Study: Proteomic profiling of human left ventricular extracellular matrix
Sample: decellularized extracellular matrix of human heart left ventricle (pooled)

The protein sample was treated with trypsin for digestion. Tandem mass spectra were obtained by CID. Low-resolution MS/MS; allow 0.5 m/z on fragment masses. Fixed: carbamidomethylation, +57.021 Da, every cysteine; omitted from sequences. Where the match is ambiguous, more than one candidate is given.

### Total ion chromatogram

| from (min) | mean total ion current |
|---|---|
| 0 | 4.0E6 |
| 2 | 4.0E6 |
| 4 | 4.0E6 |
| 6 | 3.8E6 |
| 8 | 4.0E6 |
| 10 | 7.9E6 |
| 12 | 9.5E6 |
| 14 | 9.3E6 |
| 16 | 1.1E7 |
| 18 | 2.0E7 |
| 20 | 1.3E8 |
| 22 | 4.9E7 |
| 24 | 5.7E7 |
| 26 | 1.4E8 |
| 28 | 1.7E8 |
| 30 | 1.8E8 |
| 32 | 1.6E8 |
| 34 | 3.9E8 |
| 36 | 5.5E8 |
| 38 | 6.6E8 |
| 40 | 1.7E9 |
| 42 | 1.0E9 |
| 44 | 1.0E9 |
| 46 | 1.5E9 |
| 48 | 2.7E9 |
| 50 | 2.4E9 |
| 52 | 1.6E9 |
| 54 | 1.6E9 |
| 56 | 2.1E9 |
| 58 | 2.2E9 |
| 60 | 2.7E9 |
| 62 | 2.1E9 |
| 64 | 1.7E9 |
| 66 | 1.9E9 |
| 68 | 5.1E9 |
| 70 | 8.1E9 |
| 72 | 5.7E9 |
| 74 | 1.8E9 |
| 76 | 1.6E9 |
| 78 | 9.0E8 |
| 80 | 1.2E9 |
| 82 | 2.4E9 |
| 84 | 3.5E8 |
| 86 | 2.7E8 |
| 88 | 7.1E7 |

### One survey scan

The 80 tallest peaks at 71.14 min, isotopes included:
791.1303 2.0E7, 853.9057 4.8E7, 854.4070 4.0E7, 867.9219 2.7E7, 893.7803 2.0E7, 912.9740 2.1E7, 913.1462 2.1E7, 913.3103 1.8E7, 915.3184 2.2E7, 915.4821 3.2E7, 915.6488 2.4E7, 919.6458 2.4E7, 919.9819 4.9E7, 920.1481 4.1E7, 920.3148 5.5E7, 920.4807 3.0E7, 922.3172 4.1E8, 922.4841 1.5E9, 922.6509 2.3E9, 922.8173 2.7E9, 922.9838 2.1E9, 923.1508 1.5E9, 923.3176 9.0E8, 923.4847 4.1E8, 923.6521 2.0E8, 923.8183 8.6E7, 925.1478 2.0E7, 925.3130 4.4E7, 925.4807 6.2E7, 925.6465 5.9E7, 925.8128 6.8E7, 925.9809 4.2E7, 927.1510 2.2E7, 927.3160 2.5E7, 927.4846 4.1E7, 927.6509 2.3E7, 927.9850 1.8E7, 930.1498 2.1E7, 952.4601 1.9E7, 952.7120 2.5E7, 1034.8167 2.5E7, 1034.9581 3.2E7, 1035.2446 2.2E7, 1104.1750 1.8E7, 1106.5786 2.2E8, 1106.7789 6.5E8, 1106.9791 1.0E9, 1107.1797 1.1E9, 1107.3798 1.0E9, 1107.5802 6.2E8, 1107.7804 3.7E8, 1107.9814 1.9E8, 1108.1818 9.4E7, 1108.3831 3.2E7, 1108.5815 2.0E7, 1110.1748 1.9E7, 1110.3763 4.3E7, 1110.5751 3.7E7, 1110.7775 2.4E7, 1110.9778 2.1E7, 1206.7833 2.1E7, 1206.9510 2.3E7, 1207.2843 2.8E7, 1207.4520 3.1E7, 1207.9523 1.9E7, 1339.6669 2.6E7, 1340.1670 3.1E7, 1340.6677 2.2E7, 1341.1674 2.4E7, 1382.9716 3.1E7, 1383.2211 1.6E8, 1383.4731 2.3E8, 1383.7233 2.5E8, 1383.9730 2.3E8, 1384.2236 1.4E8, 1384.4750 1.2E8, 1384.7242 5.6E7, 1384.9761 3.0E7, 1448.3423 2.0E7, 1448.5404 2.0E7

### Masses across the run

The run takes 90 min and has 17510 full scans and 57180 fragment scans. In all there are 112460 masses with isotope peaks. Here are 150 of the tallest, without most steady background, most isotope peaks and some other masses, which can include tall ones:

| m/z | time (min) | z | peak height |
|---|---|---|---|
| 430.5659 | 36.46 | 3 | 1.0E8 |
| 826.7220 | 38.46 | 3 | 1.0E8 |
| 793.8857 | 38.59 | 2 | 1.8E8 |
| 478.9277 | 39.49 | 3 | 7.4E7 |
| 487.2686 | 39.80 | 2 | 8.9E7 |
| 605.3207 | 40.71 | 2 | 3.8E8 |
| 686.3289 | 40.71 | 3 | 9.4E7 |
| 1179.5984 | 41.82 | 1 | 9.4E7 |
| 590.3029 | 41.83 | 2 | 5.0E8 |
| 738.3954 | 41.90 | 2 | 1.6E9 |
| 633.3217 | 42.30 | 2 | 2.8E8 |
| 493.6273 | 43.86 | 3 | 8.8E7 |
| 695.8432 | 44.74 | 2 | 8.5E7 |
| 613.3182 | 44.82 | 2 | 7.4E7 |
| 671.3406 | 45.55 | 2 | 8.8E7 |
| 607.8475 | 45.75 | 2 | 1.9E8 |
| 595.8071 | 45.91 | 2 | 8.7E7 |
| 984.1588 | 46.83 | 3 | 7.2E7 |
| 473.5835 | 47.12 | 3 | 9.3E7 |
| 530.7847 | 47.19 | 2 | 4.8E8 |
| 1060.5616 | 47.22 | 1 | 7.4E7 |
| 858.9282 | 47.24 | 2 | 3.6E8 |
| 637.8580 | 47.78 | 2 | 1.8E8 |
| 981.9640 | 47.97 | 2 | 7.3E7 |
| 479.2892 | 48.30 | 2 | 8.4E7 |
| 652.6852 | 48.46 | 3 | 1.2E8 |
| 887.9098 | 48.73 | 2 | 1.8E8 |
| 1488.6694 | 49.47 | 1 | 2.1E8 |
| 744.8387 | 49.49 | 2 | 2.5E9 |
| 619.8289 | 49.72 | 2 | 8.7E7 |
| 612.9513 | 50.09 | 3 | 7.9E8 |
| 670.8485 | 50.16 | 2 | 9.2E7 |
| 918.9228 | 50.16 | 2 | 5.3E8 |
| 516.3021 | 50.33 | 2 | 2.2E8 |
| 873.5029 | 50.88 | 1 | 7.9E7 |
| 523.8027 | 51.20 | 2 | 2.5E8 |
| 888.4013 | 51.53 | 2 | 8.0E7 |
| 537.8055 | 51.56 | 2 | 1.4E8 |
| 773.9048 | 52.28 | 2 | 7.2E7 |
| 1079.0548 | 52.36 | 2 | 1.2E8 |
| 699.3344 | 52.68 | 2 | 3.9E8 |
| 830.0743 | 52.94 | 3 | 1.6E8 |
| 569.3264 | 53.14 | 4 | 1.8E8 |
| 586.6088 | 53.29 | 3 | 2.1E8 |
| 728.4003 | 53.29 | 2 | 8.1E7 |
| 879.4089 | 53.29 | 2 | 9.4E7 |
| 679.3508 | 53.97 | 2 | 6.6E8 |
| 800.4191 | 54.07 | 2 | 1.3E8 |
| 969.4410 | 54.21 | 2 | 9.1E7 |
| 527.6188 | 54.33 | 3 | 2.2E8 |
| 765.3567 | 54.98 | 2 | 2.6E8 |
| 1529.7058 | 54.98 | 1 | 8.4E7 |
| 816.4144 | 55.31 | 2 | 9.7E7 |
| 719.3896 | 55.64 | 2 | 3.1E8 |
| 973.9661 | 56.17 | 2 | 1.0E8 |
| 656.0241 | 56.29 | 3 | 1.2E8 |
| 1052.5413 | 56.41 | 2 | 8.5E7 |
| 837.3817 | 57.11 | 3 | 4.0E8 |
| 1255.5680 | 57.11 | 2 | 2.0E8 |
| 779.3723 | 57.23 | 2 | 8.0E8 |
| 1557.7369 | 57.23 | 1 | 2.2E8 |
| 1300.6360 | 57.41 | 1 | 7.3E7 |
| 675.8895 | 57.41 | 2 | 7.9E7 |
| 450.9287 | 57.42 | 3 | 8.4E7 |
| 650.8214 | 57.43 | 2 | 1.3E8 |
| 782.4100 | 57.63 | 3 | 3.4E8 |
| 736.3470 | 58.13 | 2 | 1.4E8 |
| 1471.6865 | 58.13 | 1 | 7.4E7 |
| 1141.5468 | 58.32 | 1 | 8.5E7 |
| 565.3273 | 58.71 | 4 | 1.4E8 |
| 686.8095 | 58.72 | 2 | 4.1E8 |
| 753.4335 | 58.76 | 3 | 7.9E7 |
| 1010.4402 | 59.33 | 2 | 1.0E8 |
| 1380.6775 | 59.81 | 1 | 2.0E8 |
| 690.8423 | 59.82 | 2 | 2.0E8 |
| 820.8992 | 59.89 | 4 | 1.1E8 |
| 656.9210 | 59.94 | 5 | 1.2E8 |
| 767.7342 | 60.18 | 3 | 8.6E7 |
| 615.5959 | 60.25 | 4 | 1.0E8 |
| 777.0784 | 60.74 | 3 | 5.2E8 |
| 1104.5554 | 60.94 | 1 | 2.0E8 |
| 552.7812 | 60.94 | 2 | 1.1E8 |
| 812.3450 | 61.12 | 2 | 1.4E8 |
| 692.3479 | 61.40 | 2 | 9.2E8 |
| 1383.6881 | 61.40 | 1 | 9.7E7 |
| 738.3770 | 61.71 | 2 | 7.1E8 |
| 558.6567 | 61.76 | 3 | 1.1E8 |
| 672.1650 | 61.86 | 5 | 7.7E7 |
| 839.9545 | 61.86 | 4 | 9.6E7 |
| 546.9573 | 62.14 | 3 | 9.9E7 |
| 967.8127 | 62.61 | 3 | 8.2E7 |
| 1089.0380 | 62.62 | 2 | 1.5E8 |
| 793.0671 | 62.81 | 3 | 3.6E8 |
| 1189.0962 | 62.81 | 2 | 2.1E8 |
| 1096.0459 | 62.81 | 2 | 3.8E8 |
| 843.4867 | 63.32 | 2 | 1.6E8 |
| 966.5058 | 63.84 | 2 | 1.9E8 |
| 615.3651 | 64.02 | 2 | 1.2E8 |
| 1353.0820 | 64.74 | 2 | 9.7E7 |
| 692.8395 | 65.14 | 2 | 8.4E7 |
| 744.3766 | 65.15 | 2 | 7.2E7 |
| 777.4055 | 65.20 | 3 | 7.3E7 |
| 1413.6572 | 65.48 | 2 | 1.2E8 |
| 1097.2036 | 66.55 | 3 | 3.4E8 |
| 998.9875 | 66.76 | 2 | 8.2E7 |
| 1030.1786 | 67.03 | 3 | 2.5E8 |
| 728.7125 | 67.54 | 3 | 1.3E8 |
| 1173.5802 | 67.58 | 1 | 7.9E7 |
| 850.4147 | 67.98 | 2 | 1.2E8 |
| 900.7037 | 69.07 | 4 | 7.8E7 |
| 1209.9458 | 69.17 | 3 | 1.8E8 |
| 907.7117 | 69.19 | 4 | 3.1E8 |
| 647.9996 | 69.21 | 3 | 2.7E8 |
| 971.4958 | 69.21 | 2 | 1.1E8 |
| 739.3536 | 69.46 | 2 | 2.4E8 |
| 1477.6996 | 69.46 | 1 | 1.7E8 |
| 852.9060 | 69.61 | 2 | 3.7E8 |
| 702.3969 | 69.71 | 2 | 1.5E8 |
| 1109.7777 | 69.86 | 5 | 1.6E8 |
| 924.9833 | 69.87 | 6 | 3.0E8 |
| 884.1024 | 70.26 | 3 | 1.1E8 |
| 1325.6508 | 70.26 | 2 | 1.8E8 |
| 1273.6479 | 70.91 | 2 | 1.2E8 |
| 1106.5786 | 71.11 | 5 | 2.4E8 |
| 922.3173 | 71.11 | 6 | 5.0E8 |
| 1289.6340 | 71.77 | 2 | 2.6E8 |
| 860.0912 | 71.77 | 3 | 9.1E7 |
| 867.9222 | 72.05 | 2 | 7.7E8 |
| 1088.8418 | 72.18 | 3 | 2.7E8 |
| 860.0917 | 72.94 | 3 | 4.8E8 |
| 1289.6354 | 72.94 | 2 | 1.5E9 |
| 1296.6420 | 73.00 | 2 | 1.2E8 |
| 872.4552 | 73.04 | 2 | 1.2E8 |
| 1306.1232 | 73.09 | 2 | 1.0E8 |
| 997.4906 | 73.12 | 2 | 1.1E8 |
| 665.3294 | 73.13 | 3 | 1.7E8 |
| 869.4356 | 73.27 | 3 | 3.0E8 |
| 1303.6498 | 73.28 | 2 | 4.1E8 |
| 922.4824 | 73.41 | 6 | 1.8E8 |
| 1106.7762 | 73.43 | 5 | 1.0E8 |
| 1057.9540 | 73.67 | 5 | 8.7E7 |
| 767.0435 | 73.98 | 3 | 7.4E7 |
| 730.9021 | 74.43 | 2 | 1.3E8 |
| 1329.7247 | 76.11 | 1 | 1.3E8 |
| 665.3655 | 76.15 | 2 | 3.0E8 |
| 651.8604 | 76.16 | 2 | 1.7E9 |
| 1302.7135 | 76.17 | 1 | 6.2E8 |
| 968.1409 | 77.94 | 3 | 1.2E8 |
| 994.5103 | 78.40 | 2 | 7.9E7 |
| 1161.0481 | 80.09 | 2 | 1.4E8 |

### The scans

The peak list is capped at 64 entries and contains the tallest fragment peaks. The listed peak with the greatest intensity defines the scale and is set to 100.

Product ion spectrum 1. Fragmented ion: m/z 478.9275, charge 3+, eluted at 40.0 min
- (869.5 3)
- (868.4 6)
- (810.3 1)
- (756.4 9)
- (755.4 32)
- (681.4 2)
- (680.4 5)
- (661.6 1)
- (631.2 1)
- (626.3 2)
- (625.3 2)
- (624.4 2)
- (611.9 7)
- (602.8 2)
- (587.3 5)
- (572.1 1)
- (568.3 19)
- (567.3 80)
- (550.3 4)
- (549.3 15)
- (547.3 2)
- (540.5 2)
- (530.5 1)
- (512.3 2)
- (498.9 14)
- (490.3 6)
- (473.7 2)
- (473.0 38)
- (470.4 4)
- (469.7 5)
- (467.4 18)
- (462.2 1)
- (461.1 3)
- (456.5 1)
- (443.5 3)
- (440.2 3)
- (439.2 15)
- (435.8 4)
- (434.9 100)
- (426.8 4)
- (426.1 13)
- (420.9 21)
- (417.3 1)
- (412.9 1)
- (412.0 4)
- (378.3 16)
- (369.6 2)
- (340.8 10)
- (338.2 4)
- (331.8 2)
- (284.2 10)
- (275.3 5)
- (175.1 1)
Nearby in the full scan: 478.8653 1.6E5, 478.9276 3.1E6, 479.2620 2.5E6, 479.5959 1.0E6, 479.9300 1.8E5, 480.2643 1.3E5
Top hit: LVEPQISELNHR, near certain
Source protein: Dystrophin (DMD, P11532)
Interpreted peaks: b5^2 or y7-H2O^3 (284.2), b6-H2O^2 (331.8), b6^2 (340.8), y6^2 (378.3), y7^2 (434.9), b4 (439.2), b4 M+1 (440.2), p-H2O^3 (473.0), y8^2 (498.9), b5-H2O (549.3), b5 (567.3), b5 M+1 (568.3), y10^2 (611.9), b6 (680.4), b6 M+1 (681.4), y6 (755.4), y6 M+1 (756.4), y7 (868.4), y7 M+1 (869.5)

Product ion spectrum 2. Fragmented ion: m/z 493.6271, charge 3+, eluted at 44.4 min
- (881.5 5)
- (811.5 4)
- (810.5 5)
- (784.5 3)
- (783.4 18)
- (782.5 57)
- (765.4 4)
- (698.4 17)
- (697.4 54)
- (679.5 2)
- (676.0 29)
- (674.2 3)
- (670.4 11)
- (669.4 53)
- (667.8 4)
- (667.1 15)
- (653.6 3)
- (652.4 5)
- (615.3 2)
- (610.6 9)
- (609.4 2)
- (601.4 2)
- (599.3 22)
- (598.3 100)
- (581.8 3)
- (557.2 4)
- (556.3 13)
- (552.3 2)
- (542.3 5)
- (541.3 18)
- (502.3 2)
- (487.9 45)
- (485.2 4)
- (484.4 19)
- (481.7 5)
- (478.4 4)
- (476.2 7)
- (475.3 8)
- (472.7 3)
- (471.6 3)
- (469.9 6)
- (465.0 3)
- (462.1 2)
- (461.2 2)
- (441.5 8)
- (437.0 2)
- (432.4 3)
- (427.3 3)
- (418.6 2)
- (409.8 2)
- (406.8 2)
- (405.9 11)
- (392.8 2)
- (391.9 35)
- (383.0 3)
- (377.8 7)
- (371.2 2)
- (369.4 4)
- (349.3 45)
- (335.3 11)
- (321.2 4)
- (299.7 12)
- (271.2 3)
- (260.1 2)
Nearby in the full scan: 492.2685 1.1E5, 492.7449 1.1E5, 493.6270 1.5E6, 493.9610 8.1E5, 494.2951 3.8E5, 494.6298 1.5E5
Top hit: KGLEQLLVGGSHLK, near certain
Source protein: Collagen alpha-1(VI) chain (COL6A1, P12109)
Interpreted peaks: y2 (260.1), y6^2 (299.7), b6^2 (335.3), y7^2 (349.3), b7^2 (391.9), y8^2 (405.9), b9^2 (469.9), y4 (484.4), y4 M+1 (485.2), p-H2O^3 (487.9), y5 (541.3), y5 M+1 (542.3), b5 (556.3), b5 M+1 (557.2), y6 (598.3), y6 M+1 (599.3), b12^2 (610.6), b6-NH3 (652.4), b6-NH3 M+1 (653.6), b13^2 or y13-H2O^2 (667.1), b6 (669.4), b6 M+1 (670.4), y13^2 (676.0), y7 (697.4), y7 M+1 (698.4), b7 (782.5), b7 M+1 (783.4), y8 (810.5), b8 (881.5)

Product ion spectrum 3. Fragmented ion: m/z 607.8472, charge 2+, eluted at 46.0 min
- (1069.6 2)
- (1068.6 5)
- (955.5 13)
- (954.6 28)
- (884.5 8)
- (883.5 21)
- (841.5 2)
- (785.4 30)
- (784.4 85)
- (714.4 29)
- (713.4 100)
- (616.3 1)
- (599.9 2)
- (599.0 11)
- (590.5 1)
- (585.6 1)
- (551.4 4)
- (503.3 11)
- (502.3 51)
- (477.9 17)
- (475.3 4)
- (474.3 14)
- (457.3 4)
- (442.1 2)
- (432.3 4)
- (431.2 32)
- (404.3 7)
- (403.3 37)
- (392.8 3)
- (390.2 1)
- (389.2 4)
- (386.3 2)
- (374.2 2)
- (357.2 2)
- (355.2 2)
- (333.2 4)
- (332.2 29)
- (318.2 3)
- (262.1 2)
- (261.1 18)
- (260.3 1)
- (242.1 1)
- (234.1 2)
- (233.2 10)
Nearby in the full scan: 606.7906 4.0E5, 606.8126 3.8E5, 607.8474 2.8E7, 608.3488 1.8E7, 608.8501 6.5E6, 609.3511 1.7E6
Top hit: LFAVAPNQNLK, near certain
Source protein: Collagen alpha-2(VI) chain (COL6A2, P12110)
Interpreted peaks: a2 (233.2), y2-H2O (242.1), y2 (260.3), b2 (261.1), b3 (332.2), y3 (374.2), y7^2 (392.8), a4 (403.3), b4 (431.2), b4 M+1 (432.3), a5 (474.3), y9^2 (477.9), y4 or b5 (502.3), y10^2 (551.4), p-H2O^2 (599.0), y6 (713.4), y6 M+1 (714.4), y7 (784.4), y7 M+1 (785.4), b8 (841.5), y8 (883.5), y8 M+1 (884.5), y9 (954.6), b9 (955.5), b10 (1068.6), b10 M+1 (1069.6)

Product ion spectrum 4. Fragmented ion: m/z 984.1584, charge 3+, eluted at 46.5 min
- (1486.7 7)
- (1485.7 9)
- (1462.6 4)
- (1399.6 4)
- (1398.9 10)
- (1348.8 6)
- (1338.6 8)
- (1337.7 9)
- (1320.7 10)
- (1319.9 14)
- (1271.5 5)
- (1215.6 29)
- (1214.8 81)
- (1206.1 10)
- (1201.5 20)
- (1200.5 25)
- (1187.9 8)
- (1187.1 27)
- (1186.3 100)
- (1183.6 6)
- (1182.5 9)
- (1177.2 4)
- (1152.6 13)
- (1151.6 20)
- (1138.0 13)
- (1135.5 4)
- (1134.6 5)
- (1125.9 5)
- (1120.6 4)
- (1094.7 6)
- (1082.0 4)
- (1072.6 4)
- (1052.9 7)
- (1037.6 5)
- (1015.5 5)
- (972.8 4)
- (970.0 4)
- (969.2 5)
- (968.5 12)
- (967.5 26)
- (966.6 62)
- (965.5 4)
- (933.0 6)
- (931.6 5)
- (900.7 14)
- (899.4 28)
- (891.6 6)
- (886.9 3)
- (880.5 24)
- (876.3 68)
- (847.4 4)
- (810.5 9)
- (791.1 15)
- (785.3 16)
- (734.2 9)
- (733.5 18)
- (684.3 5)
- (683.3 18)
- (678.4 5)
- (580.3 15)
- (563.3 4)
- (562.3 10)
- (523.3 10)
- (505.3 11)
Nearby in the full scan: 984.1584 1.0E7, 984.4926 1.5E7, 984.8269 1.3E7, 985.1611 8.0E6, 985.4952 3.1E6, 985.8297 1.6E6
Top hit: GPTGPIGPP(ox)GPAGQP(ox)GDKGEGGAP(ox)GLP(ox)GIAGPR, likely
Source protein: Collagen alpha-1(III) chain (COL3A1, P02461), if the peptide is right
Interpreted peaks: b6-H2O (505.3), b6 (523.3), b7-H2O (562.3), b7-H2O M+1 (563.3), b7 (580.3), y7 (683.3), y7 M+1 (684.3), y16^2 (733.5), y17^2 or y26^3 (791.1), y18-H2O^2 or y27^3 (810.5), b10 (847.4), y19^2 (876.3), y29^3 (880.5), y30^3 (899.4), b20^2 (900.7), y10 (966.6), y10 M+1 (967.5), b12 (1015.5), y11 (1037.6), b13 (1072.6), y12 (1094.7), y25^2 (1138.0), y13 (1151.6), y13 M+1 (1152.6), y26-H2O^2 (1177.2), y26^2 (1186.3), b14 (1200.5), b14 M+1 (1201.5), y27^2 (1214.8), y29^2 (1319.9), y15 (1337.7), y15 M+1 (1338.6), y31^2 (1398.9), b17 (1485.7), b17 M+1 (1486.7)

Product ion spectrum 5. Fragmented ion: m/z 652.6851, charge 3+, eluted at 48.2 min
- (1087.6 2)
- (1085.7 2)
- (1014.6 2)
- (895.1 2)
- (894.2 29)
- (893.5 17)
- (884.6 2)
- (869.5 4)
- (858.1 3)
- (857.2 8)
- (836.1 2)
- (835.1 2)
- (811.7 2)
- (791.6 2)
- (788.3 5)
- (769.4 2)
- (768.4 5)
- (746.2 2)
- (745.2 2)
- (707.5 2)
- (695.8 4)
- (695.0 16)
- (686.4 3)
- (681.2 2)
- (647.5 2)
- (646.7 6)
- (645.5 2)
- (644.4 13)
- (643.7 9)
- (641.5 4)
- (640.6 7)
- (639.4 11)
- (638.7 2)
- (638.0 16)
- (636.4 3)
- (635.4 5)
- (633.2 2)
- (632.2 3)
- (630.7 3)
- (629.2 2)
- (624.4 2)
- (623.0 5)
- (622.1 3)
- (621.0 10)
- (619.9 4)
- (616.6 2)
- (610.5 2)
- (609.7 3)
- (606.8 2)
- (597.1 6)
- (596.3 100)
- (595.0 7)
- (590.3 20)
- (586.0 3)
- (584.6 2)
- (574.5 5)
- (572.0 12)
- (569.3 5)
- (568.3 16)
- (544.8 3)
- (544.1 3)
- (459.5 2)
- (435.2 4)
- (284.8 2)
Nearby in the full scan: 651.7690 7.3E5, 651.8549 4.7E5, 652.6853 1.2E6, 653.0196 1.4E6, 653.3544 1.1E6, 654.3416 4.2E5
Top hit: VAPEEHPTLLTEAPLNPK, very likely
Source protein: Actin, alpha skeletal muscle (ACTA1, P68133) (or a close relative)
Interpreted peaks: y5 (568.3), y5 M+1 (569.3), b11^2 (595.0), y16^3 (596.3), y6 (639.4), b13^2 (695.0), y7 (768.4), y7 M+1 (769.4), b16^2 (857.2), y8 (869.5), y16^2 (893.5), b10 (1087.6)

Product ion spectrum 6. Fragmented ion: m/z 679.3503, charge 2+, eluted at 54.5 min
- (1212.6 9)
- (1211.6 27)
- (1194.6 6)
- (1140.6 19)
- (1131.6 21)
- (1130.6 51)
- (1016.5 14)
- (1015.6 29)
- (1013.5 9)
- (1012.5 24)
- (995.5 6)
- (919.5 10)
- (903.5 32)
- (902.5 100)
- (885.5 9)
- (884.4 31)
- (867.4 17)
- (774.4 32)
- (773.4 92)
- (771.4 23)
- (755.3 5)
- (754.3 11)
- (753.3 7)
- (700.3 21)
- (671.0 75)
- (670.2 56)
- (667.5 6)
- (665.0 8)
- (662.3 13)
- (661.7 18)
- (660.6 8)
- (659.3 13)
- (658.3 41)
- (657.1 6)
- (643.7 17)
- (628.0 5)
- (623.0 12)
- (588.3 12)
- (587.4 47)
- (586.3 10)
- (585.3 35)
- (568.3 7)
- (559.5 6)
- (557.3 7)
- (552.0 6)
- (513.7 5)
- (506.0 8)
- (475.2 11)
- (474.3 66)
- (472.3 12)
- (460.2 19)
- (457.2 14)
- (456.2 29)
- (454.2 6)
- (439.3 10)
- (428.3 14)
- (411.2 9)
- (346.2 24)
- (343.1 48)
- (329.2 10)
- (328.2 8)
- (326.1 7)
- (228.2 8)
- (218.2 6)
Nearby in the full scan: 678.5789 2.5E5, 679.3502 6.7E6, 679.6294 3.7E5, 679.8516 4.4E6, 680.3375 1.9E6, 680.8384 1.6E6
Top hit: LNDLEDALQQAK, near certain
Source protein: Keratin, type II cytoskeletal 1 (KRT1, P04264) (or a close relative), a common contaminant
Interpreted peaks: y2 (218.2), b2 (228.2), b3-NH3 (326.1), y3-H2O (328.2), y3-NH3 (329.2), b3 (343.1), y3 (346.2), a4 (428.3), b4-NH3 (439.3), b4 (456.2), y4 (474.3), y4 M+1 (475.2), a5 (557.3), b5-NH3 (568.3), b5 (585.3), b5 M+1 (586.3), y5 (587.4), y5 M+1 (588.3), y11^2 (623.0), y6 (658.3), y6 M+1 (659.3), p-H2O^2 (670.2), b6 (700.3), b7-H2O (753.3), b7-NH3 (754.3), b7 (771.4), y7 (773.4), y7 M+1 (774.4), b8-NH3 (867.4), b8 (884.4), y8 (902.5), y8 M+1 (903.5), b9-NH3 (995.5), b9 (1012.5), b9 M+1 (1013.5), y9 (1015.6), y9 M+1 (1016.5), y10 (1130.6), y10 M+1 (1131.6), b10 (1140.6), b11-NH3 (1194.6), b11 (1211.6), b11 M+1 (1212.6)

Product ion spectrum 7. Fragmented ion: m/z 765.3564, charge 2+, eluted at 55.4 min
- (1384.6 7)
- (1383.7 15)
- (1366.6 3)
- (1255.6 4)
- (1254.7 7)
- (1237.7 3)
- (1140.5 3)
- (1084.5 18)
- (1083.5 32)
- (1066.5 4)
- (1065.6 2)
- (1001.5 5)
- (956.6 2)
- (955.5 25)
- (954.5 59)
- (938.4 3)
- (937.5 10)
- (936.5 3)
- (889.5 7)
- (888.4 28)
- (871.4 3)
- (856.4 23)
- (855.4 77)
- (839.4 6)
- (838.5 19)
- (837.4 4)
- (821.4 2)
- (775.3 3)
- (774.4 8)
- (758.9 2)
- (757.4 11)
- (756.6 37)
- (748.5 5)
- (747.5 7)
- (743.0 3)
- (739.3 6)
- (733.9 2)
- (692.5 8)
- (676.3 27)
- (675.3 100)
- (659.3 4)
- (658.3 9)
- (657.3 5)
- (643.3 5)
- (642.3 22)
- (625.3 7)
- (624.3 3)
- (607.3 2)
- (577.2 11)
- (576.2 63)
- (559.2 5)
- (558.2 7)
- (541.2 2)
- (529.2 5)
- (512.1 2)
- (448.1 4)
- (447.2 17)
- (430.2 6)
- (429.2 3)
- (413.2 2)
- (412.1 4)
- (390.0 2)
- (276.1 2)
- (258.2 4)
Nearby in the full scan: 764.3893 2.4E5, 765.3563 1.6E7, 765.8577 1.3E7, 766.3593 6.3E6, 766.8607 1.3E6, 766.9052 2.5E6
Top hit: LGEDNINVVEGNEQ, near certain
Source protein: Serine protease 1 (PRSS1, P00760, Bos taurus), a common contaminant
Interpreted peaks: y2-H2O (258.2), y2 (276.1), y4-H2O (429.2), y4-NH3 (430.2), y4 (447.2), y4 M+1 (448.1), b5-NH3 (512.1), b5 (529.2), y5-H2O (558.2), y5 (576.2), y5 M+1 (577.2), b6-H2O (624.3), b6-NH3 (625.3), b6 (642.3), b6 M+1 (643.3), y6-H2O (657.3), y6-NH3 (658.3), y6-NH3 M+1 (659.3), y6 (675.3), y6 M+1 (676.3), b7-NH3 (739.3), p-H2O^2 (756.6), y7 (774.4), y7 M+1 (775.3), b8-H2O (837.4), b8-NH3 (838.5), b8-NH3 M+1 (839.4), b8 (855.4), b8 M+1 (856.4), y8-NH3 (871.4), y8 (888.4), y8 M+1 (889.5), b9-H2O (936.5), b9-NH3 (937.5), b9-NH3 M+1 (938.4), b9 (954.5), b9 M+1 (955.5), y9 (1001.5), b10-H2O (1065.6), b10-NH3 (1066.5), b10 (1083.5), b10 M+1 (1084.5), b11 (1140.5), b12-NH3 (1237.7), b12 (1254.7), b12 M+1 (1255.6), b13-NH3 (1366.6), b13 (1383.7), b13 M+1 (1384.6)

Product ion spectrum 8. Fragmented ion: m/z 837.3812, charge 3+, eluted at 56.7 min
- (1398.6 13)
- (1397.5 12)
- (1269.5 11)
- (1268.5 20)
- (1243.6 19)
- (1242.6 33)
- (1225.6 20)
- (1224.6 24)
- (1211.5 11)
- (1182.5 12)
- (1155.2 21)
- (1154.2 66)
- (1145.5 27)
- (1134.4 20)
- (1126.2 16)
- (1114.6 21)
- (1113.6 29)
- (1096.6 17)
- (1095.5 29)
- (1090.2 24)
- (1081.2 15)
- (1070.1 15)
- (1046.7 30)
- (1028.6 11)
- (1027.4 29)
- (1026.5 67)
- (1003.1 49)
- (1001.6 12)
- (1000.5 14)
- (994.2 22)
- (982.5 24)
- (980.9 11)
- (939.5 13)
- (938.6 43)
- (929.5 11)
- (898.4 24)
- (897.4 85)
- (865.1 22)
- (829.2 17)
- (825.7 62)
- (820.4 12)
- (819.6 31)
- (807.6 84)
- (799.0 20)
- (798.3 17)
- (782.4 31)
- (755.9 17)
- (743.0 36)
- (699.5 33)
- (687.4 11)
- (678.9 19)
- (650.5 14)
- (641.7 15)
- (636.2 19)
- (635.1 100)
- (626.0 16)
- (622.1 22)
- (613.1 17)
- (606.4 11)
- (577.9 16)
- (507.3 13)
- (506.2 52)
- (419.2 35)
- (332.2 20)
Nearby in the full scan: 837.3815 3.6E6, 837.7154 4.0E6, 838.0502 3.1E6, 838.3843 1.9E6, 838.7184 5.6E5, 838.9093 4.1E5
Top hit: EIETYHNLLEGGQEDFESSGAGK, near certain
Source protein: Keratin, type I cytoskeletal 9 (KRT9, P35527) (or a close relative), a common contaminant
Interpreted peaks: y4 (332.2), y5 (419.2), y6 (506.2), y6 M+1 (507.3), y11^2 (577.9), y12^2 (606.4), y13^2 (635.1), b11^2 (650.5), b12^2 (678.9), y14^2 (699.5), b13^2 (743.0), y15^2 (755.9), y8 (782.4), b14^2 (807.6), b15^2 (865.1), y9 (897.4), y9 M+1 (898.4), b16^2 (938.6), b8-H2O (982.5), b8 (1000.5), b17^2 (1003.1), y10 (1026.5), y10 M+1 (1027.4), b18^2 (1046.7), y20^2 (1070.1), b19-H2O^2 (1081.2), b19^2 (1090.2), b9-H2O (1095.5), b9 (1113.6), b9 M+1 (1114.6), y21^2 (1134.4), b21^2 (1154.2), y12 (1211.5), b10-H2O (1224.6), b10-H2O M+1 (1225.6), b10 (1242.6), b10 M+1 (1243.6), y13 (1268.5), y13 M+1 (1269.5), y14 (1397.5), y14 M+1 (1398.6)

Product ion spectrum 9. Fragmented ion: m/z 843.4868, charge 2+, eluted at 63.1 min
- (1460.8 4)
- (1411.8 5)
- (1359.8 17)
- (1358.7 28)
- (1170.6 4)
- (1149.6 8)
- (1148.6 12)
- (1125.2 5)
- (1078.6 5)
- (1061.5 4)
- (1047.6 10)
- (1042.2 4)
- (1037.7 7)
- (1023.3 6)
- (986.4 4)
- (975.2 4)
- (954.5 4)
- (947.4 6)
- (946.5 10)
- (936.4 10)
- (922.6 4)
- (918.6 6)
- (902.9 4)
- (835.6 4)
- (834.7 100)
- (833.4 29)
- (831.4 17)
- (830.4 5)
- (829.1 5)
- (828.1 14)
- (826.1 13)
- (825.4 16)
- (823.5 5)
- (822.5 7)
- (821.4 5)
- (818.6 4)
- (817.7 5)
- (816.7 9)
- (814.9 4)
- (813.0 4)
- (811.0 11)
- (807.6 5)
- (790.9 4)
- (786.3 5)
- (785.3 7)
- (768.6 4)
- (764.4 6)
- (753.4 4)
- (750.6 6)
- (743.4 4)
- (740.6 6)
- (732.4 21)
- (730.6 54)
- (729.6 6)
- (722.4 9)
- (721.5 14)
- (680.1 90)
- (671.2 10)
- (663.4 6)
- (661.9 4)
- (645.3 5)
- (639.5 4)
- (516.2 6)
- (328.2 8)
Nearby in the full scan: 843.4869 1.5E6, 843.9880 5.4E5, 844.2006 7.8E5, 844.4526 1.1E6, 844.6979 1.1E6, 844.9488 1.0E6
Top hit: LLTPITTLTSEQIQK, near certain
Source protein: Collagen alpha-3(VI) chain (COL6A3, P12111)
Interpreted peaks: b3 (328.2), y4 (516.2), b6 (639.5), y5 (645.3), y12-H2O^2 (671.2), y12^2 (680.1), y13-H2O^2 (721.5), y13^2 (730.6), y6 (732.4), b7 (740.6), y7 (833.4), p-H2O^2 (834.7), b9-H2O (936.4), y8 (946.5), y8 M+1 (947.4), b9 (954.5), y9 (1047.6), y10 (1148.6), y10 M+1 (1149.6), b11 (1170.6), y12 (1358.7), y12 M+1 (1359.8), b13 (1411.8)

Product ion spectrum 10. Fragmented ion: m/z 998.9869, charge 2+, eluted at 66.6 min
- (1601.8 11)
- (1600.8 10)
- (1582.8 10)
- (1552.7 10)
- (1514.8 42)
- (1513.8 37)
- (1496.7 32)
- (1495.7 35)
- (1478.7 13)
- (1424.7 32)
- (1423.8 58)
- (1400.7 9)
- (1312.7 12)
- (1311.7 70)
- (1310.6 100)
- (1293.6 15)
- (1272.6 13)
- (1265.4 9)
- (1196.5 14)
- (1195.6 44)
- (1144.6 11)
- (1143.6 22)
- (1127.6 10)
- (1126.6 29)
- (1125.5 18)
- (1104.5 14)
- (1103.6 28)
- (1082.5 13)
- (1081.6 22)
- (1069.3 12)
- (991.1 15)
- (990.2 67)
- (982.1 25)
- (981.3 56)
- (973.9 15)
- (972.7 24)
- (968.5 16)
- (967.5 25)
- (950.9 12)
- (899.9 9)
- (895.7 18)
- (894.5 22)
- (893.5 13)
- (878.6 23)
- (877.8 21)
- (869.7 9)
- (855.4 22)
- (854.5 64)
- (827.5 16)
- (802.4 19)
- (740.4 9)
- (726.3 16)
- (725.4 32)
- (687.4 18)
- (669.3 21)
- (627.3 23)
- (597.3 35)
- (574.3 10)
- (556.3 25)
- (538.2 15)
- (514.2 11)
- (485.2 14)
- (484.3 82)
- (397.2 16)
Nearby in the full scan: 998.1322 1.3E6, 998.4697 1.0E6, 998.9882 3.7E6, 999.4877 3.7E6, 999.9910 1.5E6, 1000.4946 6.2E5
Top hit: ELTTEIDNNIEQISSYK, near certain
Source protein: Keratin, type I cytoskeletal 10 (KRT10, P13645) (or a close relative), a common contaminant
Interpreted peaks: y3 (397.2), y4 (484.3), y4 M+1 (485.2), b5-H2O (556.3), b5 (574.3), y5 (597.3), b6-H2O (669.3), b6 (687.4), y6 (725.4), y6 M+1 (726.3), b7 (802.4), y14^2 (827.5), y7 (854.5), y7 M+1 (855.4), y8 (967.5), y8 M+1 (968.5), p-H2O^2 (990.2), y9 (1081.6), y9 M+1 (1082.5), b10-H2O (1125.5), b10-NH3 (1126.6), b10-NH3 M+1 (1127.6), b10 (1143.6), b10 M+1 (1144.6), y10 (1195.6), y10 M+1 (1196.5), b11 (1272.6), y11-NH3 (1293.6), y11 (1310.6), y11 M+1 (1311.7), b12 (1400.7), y12 (1423.8), y12 M+1 (1424.7), b13-H2O (1495.7), b13-H2O M+1 (1496.7), b13 (1513.8), b13 M+1 (1514.8), y13 (1552.7), b14-H2O (1582.8), b14 (1600.8), b14 M+1 (1601.8)

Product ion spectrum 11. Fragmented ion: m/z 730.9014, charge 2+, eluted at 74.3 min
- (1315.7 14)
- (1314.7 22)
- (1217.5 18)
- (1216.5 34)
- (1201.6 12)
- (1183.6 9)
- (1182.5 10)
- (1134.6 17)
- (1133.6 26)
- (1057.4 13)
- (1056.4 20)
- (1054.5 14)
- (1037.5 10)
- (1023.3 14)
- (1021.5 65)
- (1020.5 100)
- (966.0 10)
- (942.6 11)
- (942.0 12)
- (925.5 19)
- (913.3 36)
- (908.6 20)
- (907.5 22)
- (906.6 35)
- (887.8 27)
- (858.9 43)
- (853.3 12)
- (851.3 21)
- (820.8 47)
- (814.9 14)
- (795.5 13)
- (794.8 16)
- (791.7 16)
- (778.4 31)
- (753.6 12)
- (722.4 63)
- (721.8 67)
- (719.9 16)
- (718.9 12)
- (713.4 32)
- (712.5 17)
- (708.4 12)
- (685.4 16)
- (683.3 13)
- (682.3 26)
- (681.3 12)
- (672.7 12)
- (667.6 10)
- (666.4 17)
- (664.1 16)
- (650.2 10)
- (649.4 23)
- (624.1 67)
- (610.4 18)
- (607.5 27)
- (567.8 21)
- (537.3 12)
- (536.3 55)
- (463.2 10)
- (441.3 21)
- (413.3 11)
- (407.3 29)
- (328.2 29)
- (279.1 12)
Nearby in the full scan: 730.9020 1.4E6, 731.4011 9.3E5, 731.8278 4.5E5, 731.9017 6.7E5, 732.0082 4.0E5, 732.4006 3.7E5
Top hit: VDLLNQEIEFLK, near certain
Source protein: Keratin, type II cytoskeletal 2 epidermal (KRT2, P35908) (or a close relative), a common contaminant
Interpreted peaks: b3 (328.2), y3 (407.3), a4 (413.3), b4 (441.3), y4 (536.3), y10^2 (624.1), y5 (649.4), y5 M+1 (650.2), b6-NH3 (666.4), b6-NH3 M+1 (667.6), p-H2O^2 (721.8), y6 (778.4), y7 (906.6), b8 (925.5), y8 (1020.5), y8 M+1 (1021.5), b9-NH3 (1037.5), b9 (1054.5), y9 (1133.6), y9 M+1 (1134.6), b10 (1201.6), b11 (1314.7), b11 M+1 (1315.7)

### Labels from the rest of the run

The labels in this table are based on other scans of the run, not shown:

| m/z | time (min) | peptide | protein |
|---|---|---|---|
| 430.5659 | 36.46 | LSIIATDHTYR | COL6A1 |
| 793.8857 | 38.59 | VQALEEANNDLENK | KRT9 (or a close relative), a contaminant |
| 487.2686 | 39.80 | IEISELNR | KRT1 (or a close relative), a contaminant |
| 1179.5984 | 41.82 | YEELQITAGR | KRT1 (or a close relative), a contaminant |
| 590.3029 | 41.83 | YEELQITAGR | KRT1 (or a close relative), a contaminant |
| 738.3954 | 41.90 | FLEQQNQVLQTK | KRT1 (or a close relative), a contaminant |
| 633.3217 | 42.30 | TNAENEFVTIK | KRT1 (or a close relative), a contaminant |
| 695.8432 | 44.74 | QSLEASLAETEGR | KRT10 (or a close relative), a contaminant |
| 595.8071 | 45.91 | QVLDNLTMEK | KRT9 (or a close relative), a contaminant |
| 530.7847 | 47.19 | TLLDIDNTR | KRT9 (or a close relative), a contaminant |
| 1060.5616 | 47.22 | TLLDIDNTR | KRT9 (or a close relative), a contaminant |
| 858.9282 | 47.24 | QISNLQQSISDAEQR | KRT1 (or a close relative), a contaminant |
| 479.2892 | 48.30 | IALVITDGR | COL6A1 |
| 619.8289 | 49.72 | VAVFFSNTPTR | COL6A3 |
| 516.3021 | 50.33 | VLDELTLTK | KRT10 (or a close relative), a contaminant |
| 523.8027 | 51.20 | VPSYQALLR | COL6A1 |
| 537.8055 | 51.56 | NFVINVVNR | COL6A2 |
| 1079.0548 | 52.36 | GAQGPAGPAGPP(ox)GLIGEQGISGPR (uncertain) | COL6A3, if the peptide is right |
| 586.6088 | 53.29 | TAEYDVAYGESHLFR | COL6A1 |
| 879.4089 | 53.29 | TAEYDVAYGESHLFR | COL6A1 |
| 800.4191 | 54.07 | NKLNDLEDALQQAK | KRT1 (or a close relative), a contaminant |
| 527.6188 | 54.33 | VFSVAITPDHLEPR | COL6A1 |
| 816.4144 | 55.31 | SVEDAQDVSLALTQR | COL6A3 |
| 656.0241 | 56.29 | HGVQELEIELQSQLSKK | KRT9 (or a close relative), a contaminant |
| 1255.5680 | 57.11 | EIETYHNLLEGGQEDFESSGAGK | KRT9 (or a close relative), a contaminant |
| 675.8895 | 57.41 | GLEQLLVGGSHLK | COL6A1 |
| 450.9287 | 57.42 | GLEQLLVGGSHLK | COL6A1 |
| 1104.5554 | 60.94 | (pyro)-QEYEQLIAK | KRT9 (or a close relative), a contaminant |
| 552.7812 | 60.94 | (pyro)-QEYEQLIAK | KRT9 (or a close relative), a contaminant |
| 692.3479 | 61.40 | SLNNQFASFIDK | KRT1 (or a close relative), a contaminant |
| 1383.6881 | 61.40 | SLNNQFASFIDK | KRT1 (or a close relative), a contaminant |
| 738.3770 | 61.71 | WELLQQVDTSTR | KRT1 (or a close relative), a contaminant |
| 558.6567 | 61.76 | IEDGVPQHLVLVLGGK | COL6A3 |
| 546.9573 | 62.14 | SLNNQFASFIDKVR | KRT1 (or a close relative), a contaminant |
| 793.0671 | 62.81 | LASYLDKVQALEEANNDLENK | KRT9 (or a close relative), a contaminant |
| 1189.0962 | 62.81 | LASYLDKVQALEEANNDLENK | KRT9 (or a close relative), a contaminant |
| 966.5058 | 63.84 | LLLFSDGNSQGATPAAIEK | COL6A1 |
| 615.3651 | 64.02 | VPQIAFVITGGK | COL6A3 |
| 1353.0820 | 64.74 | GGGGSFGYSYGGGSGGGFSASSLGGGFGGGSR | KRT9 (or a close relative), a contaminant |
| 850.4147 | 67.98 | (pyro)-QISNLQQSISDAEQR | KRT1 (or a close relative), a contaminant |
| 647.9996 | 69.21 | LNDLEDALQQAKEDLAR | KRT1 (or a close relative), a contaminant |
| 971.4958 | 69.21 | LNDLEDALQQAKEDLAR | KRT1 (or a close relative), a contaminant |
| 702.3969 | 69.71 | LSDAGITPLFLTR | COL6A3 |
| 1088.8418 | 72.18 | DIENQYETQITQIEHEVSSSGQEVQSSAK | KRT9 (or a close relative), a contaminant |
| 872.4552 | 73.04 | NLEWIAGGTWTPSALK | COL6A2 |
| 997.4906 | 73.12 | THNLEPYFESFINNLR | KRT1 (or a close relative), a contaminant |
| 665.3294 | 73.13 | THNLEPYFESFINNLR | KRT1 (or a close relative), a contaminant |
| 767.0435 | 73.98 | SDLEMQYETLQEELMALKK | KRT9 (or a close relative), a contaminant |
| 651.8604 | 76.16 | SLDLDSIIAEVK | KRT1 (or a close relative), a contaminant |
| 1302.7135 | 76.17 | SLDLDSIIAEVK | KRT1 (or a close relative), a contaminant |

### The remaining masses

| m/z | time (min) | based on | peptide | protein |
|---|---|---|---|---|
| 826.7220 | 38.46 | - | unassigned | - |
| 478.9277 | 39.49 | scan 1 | LVEPQISELNHR | DMD |
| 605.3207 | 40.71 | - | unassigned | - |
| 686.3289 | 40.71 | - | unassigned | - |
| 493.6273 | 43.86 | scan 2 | KGLEQLLVGGSHLK | COL6A1 |
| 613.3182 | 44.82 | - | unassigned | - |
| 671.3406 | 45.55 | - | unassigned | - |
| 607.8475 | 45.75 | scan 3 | LFAVAPNQNLK | COL6A2 |
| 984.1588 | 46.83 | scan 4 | GPTGPIGPP(ox)GPAGQP(ox)GDKGEGGAP(ox)GLP(ox)GIAGPR (uncertain) | COL3A1, if the peptide is right |
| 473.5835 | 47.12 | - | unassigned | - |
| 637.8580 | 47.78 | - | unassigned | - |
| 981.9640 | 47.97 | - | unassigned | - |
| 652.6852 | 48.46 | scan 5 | VAPEEHPTLLTEAPLNPK | ACTA1 (or a close relative) |
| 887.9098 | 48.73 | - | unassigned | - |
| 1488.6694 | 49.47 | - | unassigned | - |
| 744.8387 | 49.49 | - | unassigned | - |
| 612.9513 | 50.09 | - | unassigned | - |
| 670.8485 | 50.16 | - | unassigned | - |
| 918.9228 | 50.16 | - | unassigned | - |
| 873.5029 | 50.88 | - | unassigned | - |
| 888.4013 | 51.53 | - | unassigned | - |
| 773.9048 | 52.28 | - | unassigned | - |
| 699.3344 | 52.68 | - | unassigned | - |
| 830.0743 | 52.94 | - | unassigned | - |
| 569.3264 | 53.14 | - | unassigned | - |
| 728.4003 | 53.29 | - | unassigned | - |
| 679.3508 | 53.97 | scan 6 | LNDLEDALQQAK | KRT1 (or a close relative), a contaminant |
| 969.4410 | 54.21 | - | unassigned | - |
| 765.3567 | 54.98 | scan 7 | LGEDNINVVEGNEQ | PRSS1 of Bos taurus, a contaminant |
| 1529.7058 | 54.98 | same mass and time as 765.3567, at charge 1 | LGEDNINVVEGNEQ | PRSS1 of Bos taurus, a contaminant |
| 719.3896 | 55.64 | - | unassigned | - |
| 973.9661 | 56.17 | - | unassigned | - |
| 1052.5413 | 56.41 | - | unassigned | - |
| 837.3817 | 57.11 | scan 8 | EIETYHNLLEGGQEDFESSGAGK | KRT9 (or a close relative), a contaminant |
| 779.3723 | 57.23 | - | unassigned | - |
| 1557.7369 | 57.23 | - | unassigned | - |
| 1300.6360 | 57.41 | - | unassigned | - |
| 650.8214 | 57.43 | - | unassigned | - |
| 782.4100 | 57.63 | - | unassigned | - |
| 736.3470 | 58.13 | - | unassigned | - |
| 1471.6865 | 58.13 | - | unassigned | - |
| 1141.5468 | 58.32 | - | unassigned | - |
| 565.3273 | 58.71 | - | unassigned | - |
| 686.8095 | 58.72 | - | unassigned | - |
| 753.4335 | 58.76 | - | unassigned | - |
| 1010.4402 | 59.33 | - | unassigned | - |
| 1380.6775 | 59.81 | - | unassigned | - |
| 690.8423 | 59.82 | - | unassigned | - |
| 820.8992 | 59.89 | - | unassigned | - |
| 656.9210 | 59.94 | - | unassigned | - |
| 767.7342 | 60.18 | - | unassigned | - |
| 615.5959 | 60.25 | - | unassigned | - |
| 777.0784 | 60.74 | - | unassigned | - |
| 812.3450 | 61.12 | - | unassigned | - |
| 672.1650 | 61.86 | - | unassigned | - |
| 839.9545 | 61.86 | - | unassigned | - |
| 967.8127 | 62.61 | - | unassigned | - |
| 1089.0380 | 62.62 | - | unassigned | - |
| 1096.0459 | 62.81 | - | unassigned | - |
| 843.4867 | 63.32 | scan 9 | LLTPITTLTSEQIQK | COL6A3 |
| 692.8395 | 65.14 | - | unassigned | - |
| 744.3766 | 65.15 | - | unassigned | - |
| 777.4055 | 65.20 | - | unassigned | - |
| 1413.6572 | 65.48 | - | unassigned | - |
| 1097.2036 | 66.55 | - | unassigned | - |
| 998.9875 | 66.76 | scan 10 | ELTTEIDNNIEQISSYK | KRT10 (or a close relative), a contaminant |
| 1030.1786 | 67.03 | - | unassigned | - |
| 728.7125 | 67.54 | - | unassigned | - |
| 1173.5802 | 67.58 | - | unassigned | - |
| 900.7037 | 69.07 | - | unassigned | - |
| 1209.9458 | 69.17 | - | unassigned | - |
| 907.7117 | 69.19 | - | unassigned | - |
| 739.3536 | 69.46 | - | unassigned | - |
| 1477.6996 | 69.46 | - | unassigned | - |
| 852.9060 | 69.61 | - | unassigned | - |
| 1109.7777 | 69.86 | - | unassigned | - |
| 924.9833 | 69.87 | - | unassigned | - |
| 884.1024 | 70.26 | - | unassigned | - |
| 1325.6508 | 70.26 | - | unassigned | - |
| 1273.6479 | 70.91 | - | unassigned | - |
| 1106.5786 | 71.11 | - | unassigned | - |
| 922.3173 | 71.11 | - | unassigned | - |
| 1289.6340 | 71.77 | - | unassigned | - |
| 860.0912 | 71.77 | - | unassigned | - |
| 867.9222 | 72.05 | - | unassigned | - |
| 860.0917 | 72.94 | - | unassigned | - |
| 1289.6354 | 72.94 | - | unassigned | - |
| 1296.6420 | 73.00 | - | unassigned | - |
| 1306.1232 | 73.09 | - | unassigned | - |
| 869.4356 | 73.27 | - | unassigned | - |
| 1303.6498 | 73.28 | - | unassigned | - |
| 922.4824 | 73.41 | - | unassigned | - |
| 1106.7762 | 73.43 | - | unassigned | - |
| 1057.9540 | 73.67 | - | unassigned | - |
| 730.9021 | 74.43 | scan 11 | VDLLNQEIEFLK | KRT2 (or a close relative), a contaminant |
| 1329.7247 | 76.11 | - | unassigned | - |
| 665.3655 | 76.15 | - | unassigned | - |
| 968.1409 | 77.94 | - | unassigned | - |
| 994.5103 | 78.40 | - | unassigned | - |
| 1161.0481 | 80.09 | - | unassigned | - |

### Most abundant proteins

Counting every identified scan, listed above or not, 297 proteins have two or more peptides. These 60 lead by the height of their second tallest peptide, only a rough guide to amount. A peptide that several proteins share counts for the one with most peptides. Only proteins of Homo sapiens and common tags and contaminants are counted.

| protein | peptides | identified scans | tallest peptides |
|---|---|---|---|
| Keratin, type II cytoskeletal 1 (KRT1, P04264), a common contaminant | 96 | 500 | 1.7E9 1.6E9 9.2E8 |
| Keratin, type I cytoskeletal 9 (KRT9, P35527), a common contaminant | 118 | 606 | 4.8E8 4.6E8 4.0E8 |
| Keratin, type I cytoskeletal 10 (KRT10, P13645), a common contaminant | 54 | 189 | 2.3E8 2.2E8 1.4E8 |
| Collagen alpha-1(VI) chain (COL6A1, P12109) | 67 | 176 | 2.5E8 2.2E8 2.1E8 |
| Collagen alpha-3(VI) chain (COL6A3, P12111) | 137 | 340 | 2.0E8 1.6E8 1.5E8 |
| Collagen alpha-2(VI) chain (COL6A2, P12110) | 42 | 137 | 1.9E8 1.4E8 1.2E8 |
| Actin, alpha skeletal muscle (ACTA1, P68133) | 29 | 57 | 1.3E8 1.2E8 6.6E7 |
| Keratin, type II cytoskeletal 2 epidermal (KRT2, P35908), a common contaminant | 50 | 152 | 1.3E8 6.9E7 6.7E7 |
| Alpha-1-antitrypsin (SERPINA1, P01009) | 23 | 52 | 6.2E7 6.1E7 5.9E7 |
| Serine protease 1 (PRSS1, P00760, Bos taurus), a common contaminant | 18 | 40 | 2.6E8 5.8E7 4.4E7 |
| Keratin, type II cytoskeletal 5 (KRT5, P13647), a common contaminant | 23 | 36 | 5.6E7 4.1E7 2.6E7 |
| Keratin, type I cytoskeletal 14 (KRT14, P02533), a common contaminant | 32 | 72 | 6.8E7 3.6E7 3.3E7 |
| Fibrinogen gamma chain (FGG, P02679) | 27 | 57 | 4.7E7 3.6E7 2.8E7 |
| Serum amyloid P-component (APCS, P02743) | 11 | 16 | 3.7E7 3.6E7 2.1E7 |
| Fibrinogen alpha chain (FGA, P02671) | 20 | 44 | 5.5E7 3.5E7 1.6E7 |
| Tubulointerstitial nephritis antigen-like (TINAGL1, Q9GZM7) | 22 | 57 | 5.0E7 3.2E7 2.5E7 |
| Collagen alpha-1(III) chain (COL3A1, P02461) | 11 | 18 | 7.2E7 3.2E7 2.8E7 |
| Basement membrane-specific heparan sulfate proteoglycan core protein (HSPG2, P98160) | 90 | 149 | 5.7E7 2.9E7 2.5E7 |
| Fibrinogen beta chain (FGB, P02675) | 39 | 78 | 3.0E7 2.7E7 2.3E7 |
| Myosin-7 (MYH7, P12883) | 102 | 190 | 2.7E7 2.6E7 2.5E7 |
| Fibrillin-1 (FBN1, P35555) | 69 | 123 | 2.6E7 2.5E7 2.5E7 |
| Chymase (CMA1, P23946) | 11 | 18 | 2.5E7 2.4E7 1.3E7 |
| Delta(3,5)-Delta(2,4)-dienoyl-CoA isomerase, mitochondrial (ECH1, Q13011) | 13 | 32 | 2.8E7 2.2E7 1.2E7 |
| Keratin, type II cytoskeletal 6A (KRT6A, P02538), a common contaminant | 13 | 21 | 3.6E7 2.2E7 2.2E7 |
| Mast cell carboxypeptidase A (CPA3, P15088) | 4 | 6 | 3.8E7 2.1E7 8.3E6 |
| Collagen alpha-1(I) chain (COL1A1, P02452) | 14 | 26 | 6.3E7 2.0E7 1.2E7 |
| Prolargin (PRELP, P51888) | 16 | 24 | 2.0E7 1.9E7 1.3E7 |
| Tropomyosin alpha-1 chain (TPM1, P09493) | 20 | 35 | 2.6E7 1.8E7 1.5E7 |
| Dermcidin (DCD, P81605), a common contaminant | 6 | 7 | 2.4E7 1.7E7 3.4E6 |
| Dermatopontin (DPT, Q07507) | 9 | 18 | 2.5E7 1.6E7 1.5E7 |
| Albumin (ALB, P02768) | 20 | 29 | 1.7E7 1.4E7 1.2E7 |
| Cysteine and glycine-rich protein 3 (CSRP3, P50461) | 7 | 15 | 2.2E7 1.3E7 6.9E6 |
| Troponin I, cardiac muscle (TNNI3, P19429) | 3 | 4 | 1.8E7 1.3E7 1.7E6 |
| Keratin, type I cytoskeletal 16 (KRT16, P08779), a common contaminant | 19 | 47 | 2.1E7 1.2E7 9.1E6 |
| Alpha-1-antichymotrypsin (SERPINA3, P01011) | 9 | 13 | 1.3E7 1.2E7 7.4E6 |
| Four and a half LIM domains protein 2 (FHL2, Q14192) | 13 | 25 | 1.3E7 1.1E7 7.9E6 |
| ATP synthase F(1) complex subunit alpha, mitochondrial (ATP5F1A, P25705) | 12 | 17 | 1.4E7 1.1E7 1.0E7 |
| Elongation factor 1-alpha 2 (EEF1A2, Q05639) | 9 | 11 | 1.7E7 1.1E7 5.7E6 |
| Desmoglein-1 (DSG1, Q02413), a common contaminant | 20 | 25 | 1.4E7 1.0E7 6.9E6 |
| Desmoplakin (DSP, P15924) | 47 | 72 | 2.0E7 8.2E6 8.1E6 |
| Immunoglobulin gamma-1 heavy chain (P0DOX5) (or a close relative) | 6 | 10 | 9.9E6 7.9E6 5.0E6 |
| ATP synthase F(1) complex subunit beta, mitochondrial (ATP5F1B, P06576) | 19 | 28 | 1.2E7 7.6E6 6.2E6 |
| Alpha-crystallin B chain (CRYAB, P02511) | 7 | 10 | 8.1E6 7.6E6 6.8E6 |
| Heat shock protein beta-1 (HSPB1, P04792) | 7 | 9 | 1.3E7 7.6E6 7.1E6 |
| LIM domain-binding protein 3 (LDB3, O75112) | 20 | 31 | 1.9E7 7.4E6 3.8E6 |
| Laminin subunit gamma-1 (LAMC1, P11047) | 31 | 42 | 7.3E6 7.2E6 6.8E6 |
| Protein-glutamine gamma-glutamyltransferase 2 (TGM2, P21980) | 12 | 19 | 7.6E6 7.2E6 6.4E6 |
| Troponin T, cardiac muscle (TNNT2, P45379) | 7 | 8 | 7.9E6 7.2E6 1.7E6 |
| Junction plakoglobin (JUP, P14923) | 21 | 27 | 9.8E6 7.0E6 6.5E6 |
| Sorbin and SH3 domain-containing protein 2 (SORBS2, O94875) | 9 | 14 | 7.5E6 7.0E6 2.9E6 |
| Decorin (DCN, P07585) | 10 | 17 | 2.1E7 6.4E6 5.8E6 |
| Fibronectin (FN1, P02751) | 34 | 39 | 7.4E6 6.3E6 5.8E6 |
| Desmocollin-1 (DSC1, Q08554), a common contaminant | 6 | 7 | 9.9E6 6.3E6 1.9E6 |
| Carbonic anhydrase 4 (CA4, P22748) | 9 | 9 | 6.4E6 5.9E6 3.7E6 |
| ADP/ATP translocase 1 (SLC25A4, P12235) | 15 | 17 | 5.9E6 5.7E6 4.5E6 |
| Biglycan (BGN, P21810) | 10 | 13 | 5.9E6 5.4E6 4.8E6 |
| Collagen alpha-2(I) chain (COL1A2, P08123) | 12 | 18 | 1.7E7 5.0E6 2.8E6 |
| Laminin subunit beta-2 (LAMB2, P55268) | 32 | 42 | 6.0E6 4.9E6 4.7E6 |
| Myomesin-1 (MYOM1, P52179) | 25 | 27 | 5.1E6 4.6E6 4.4E6 |
| Collagen alpha-2(IV) chain (COL4A2, P08572) | 12 | 16 | 7.9E6 4.6E6 3.5E6 |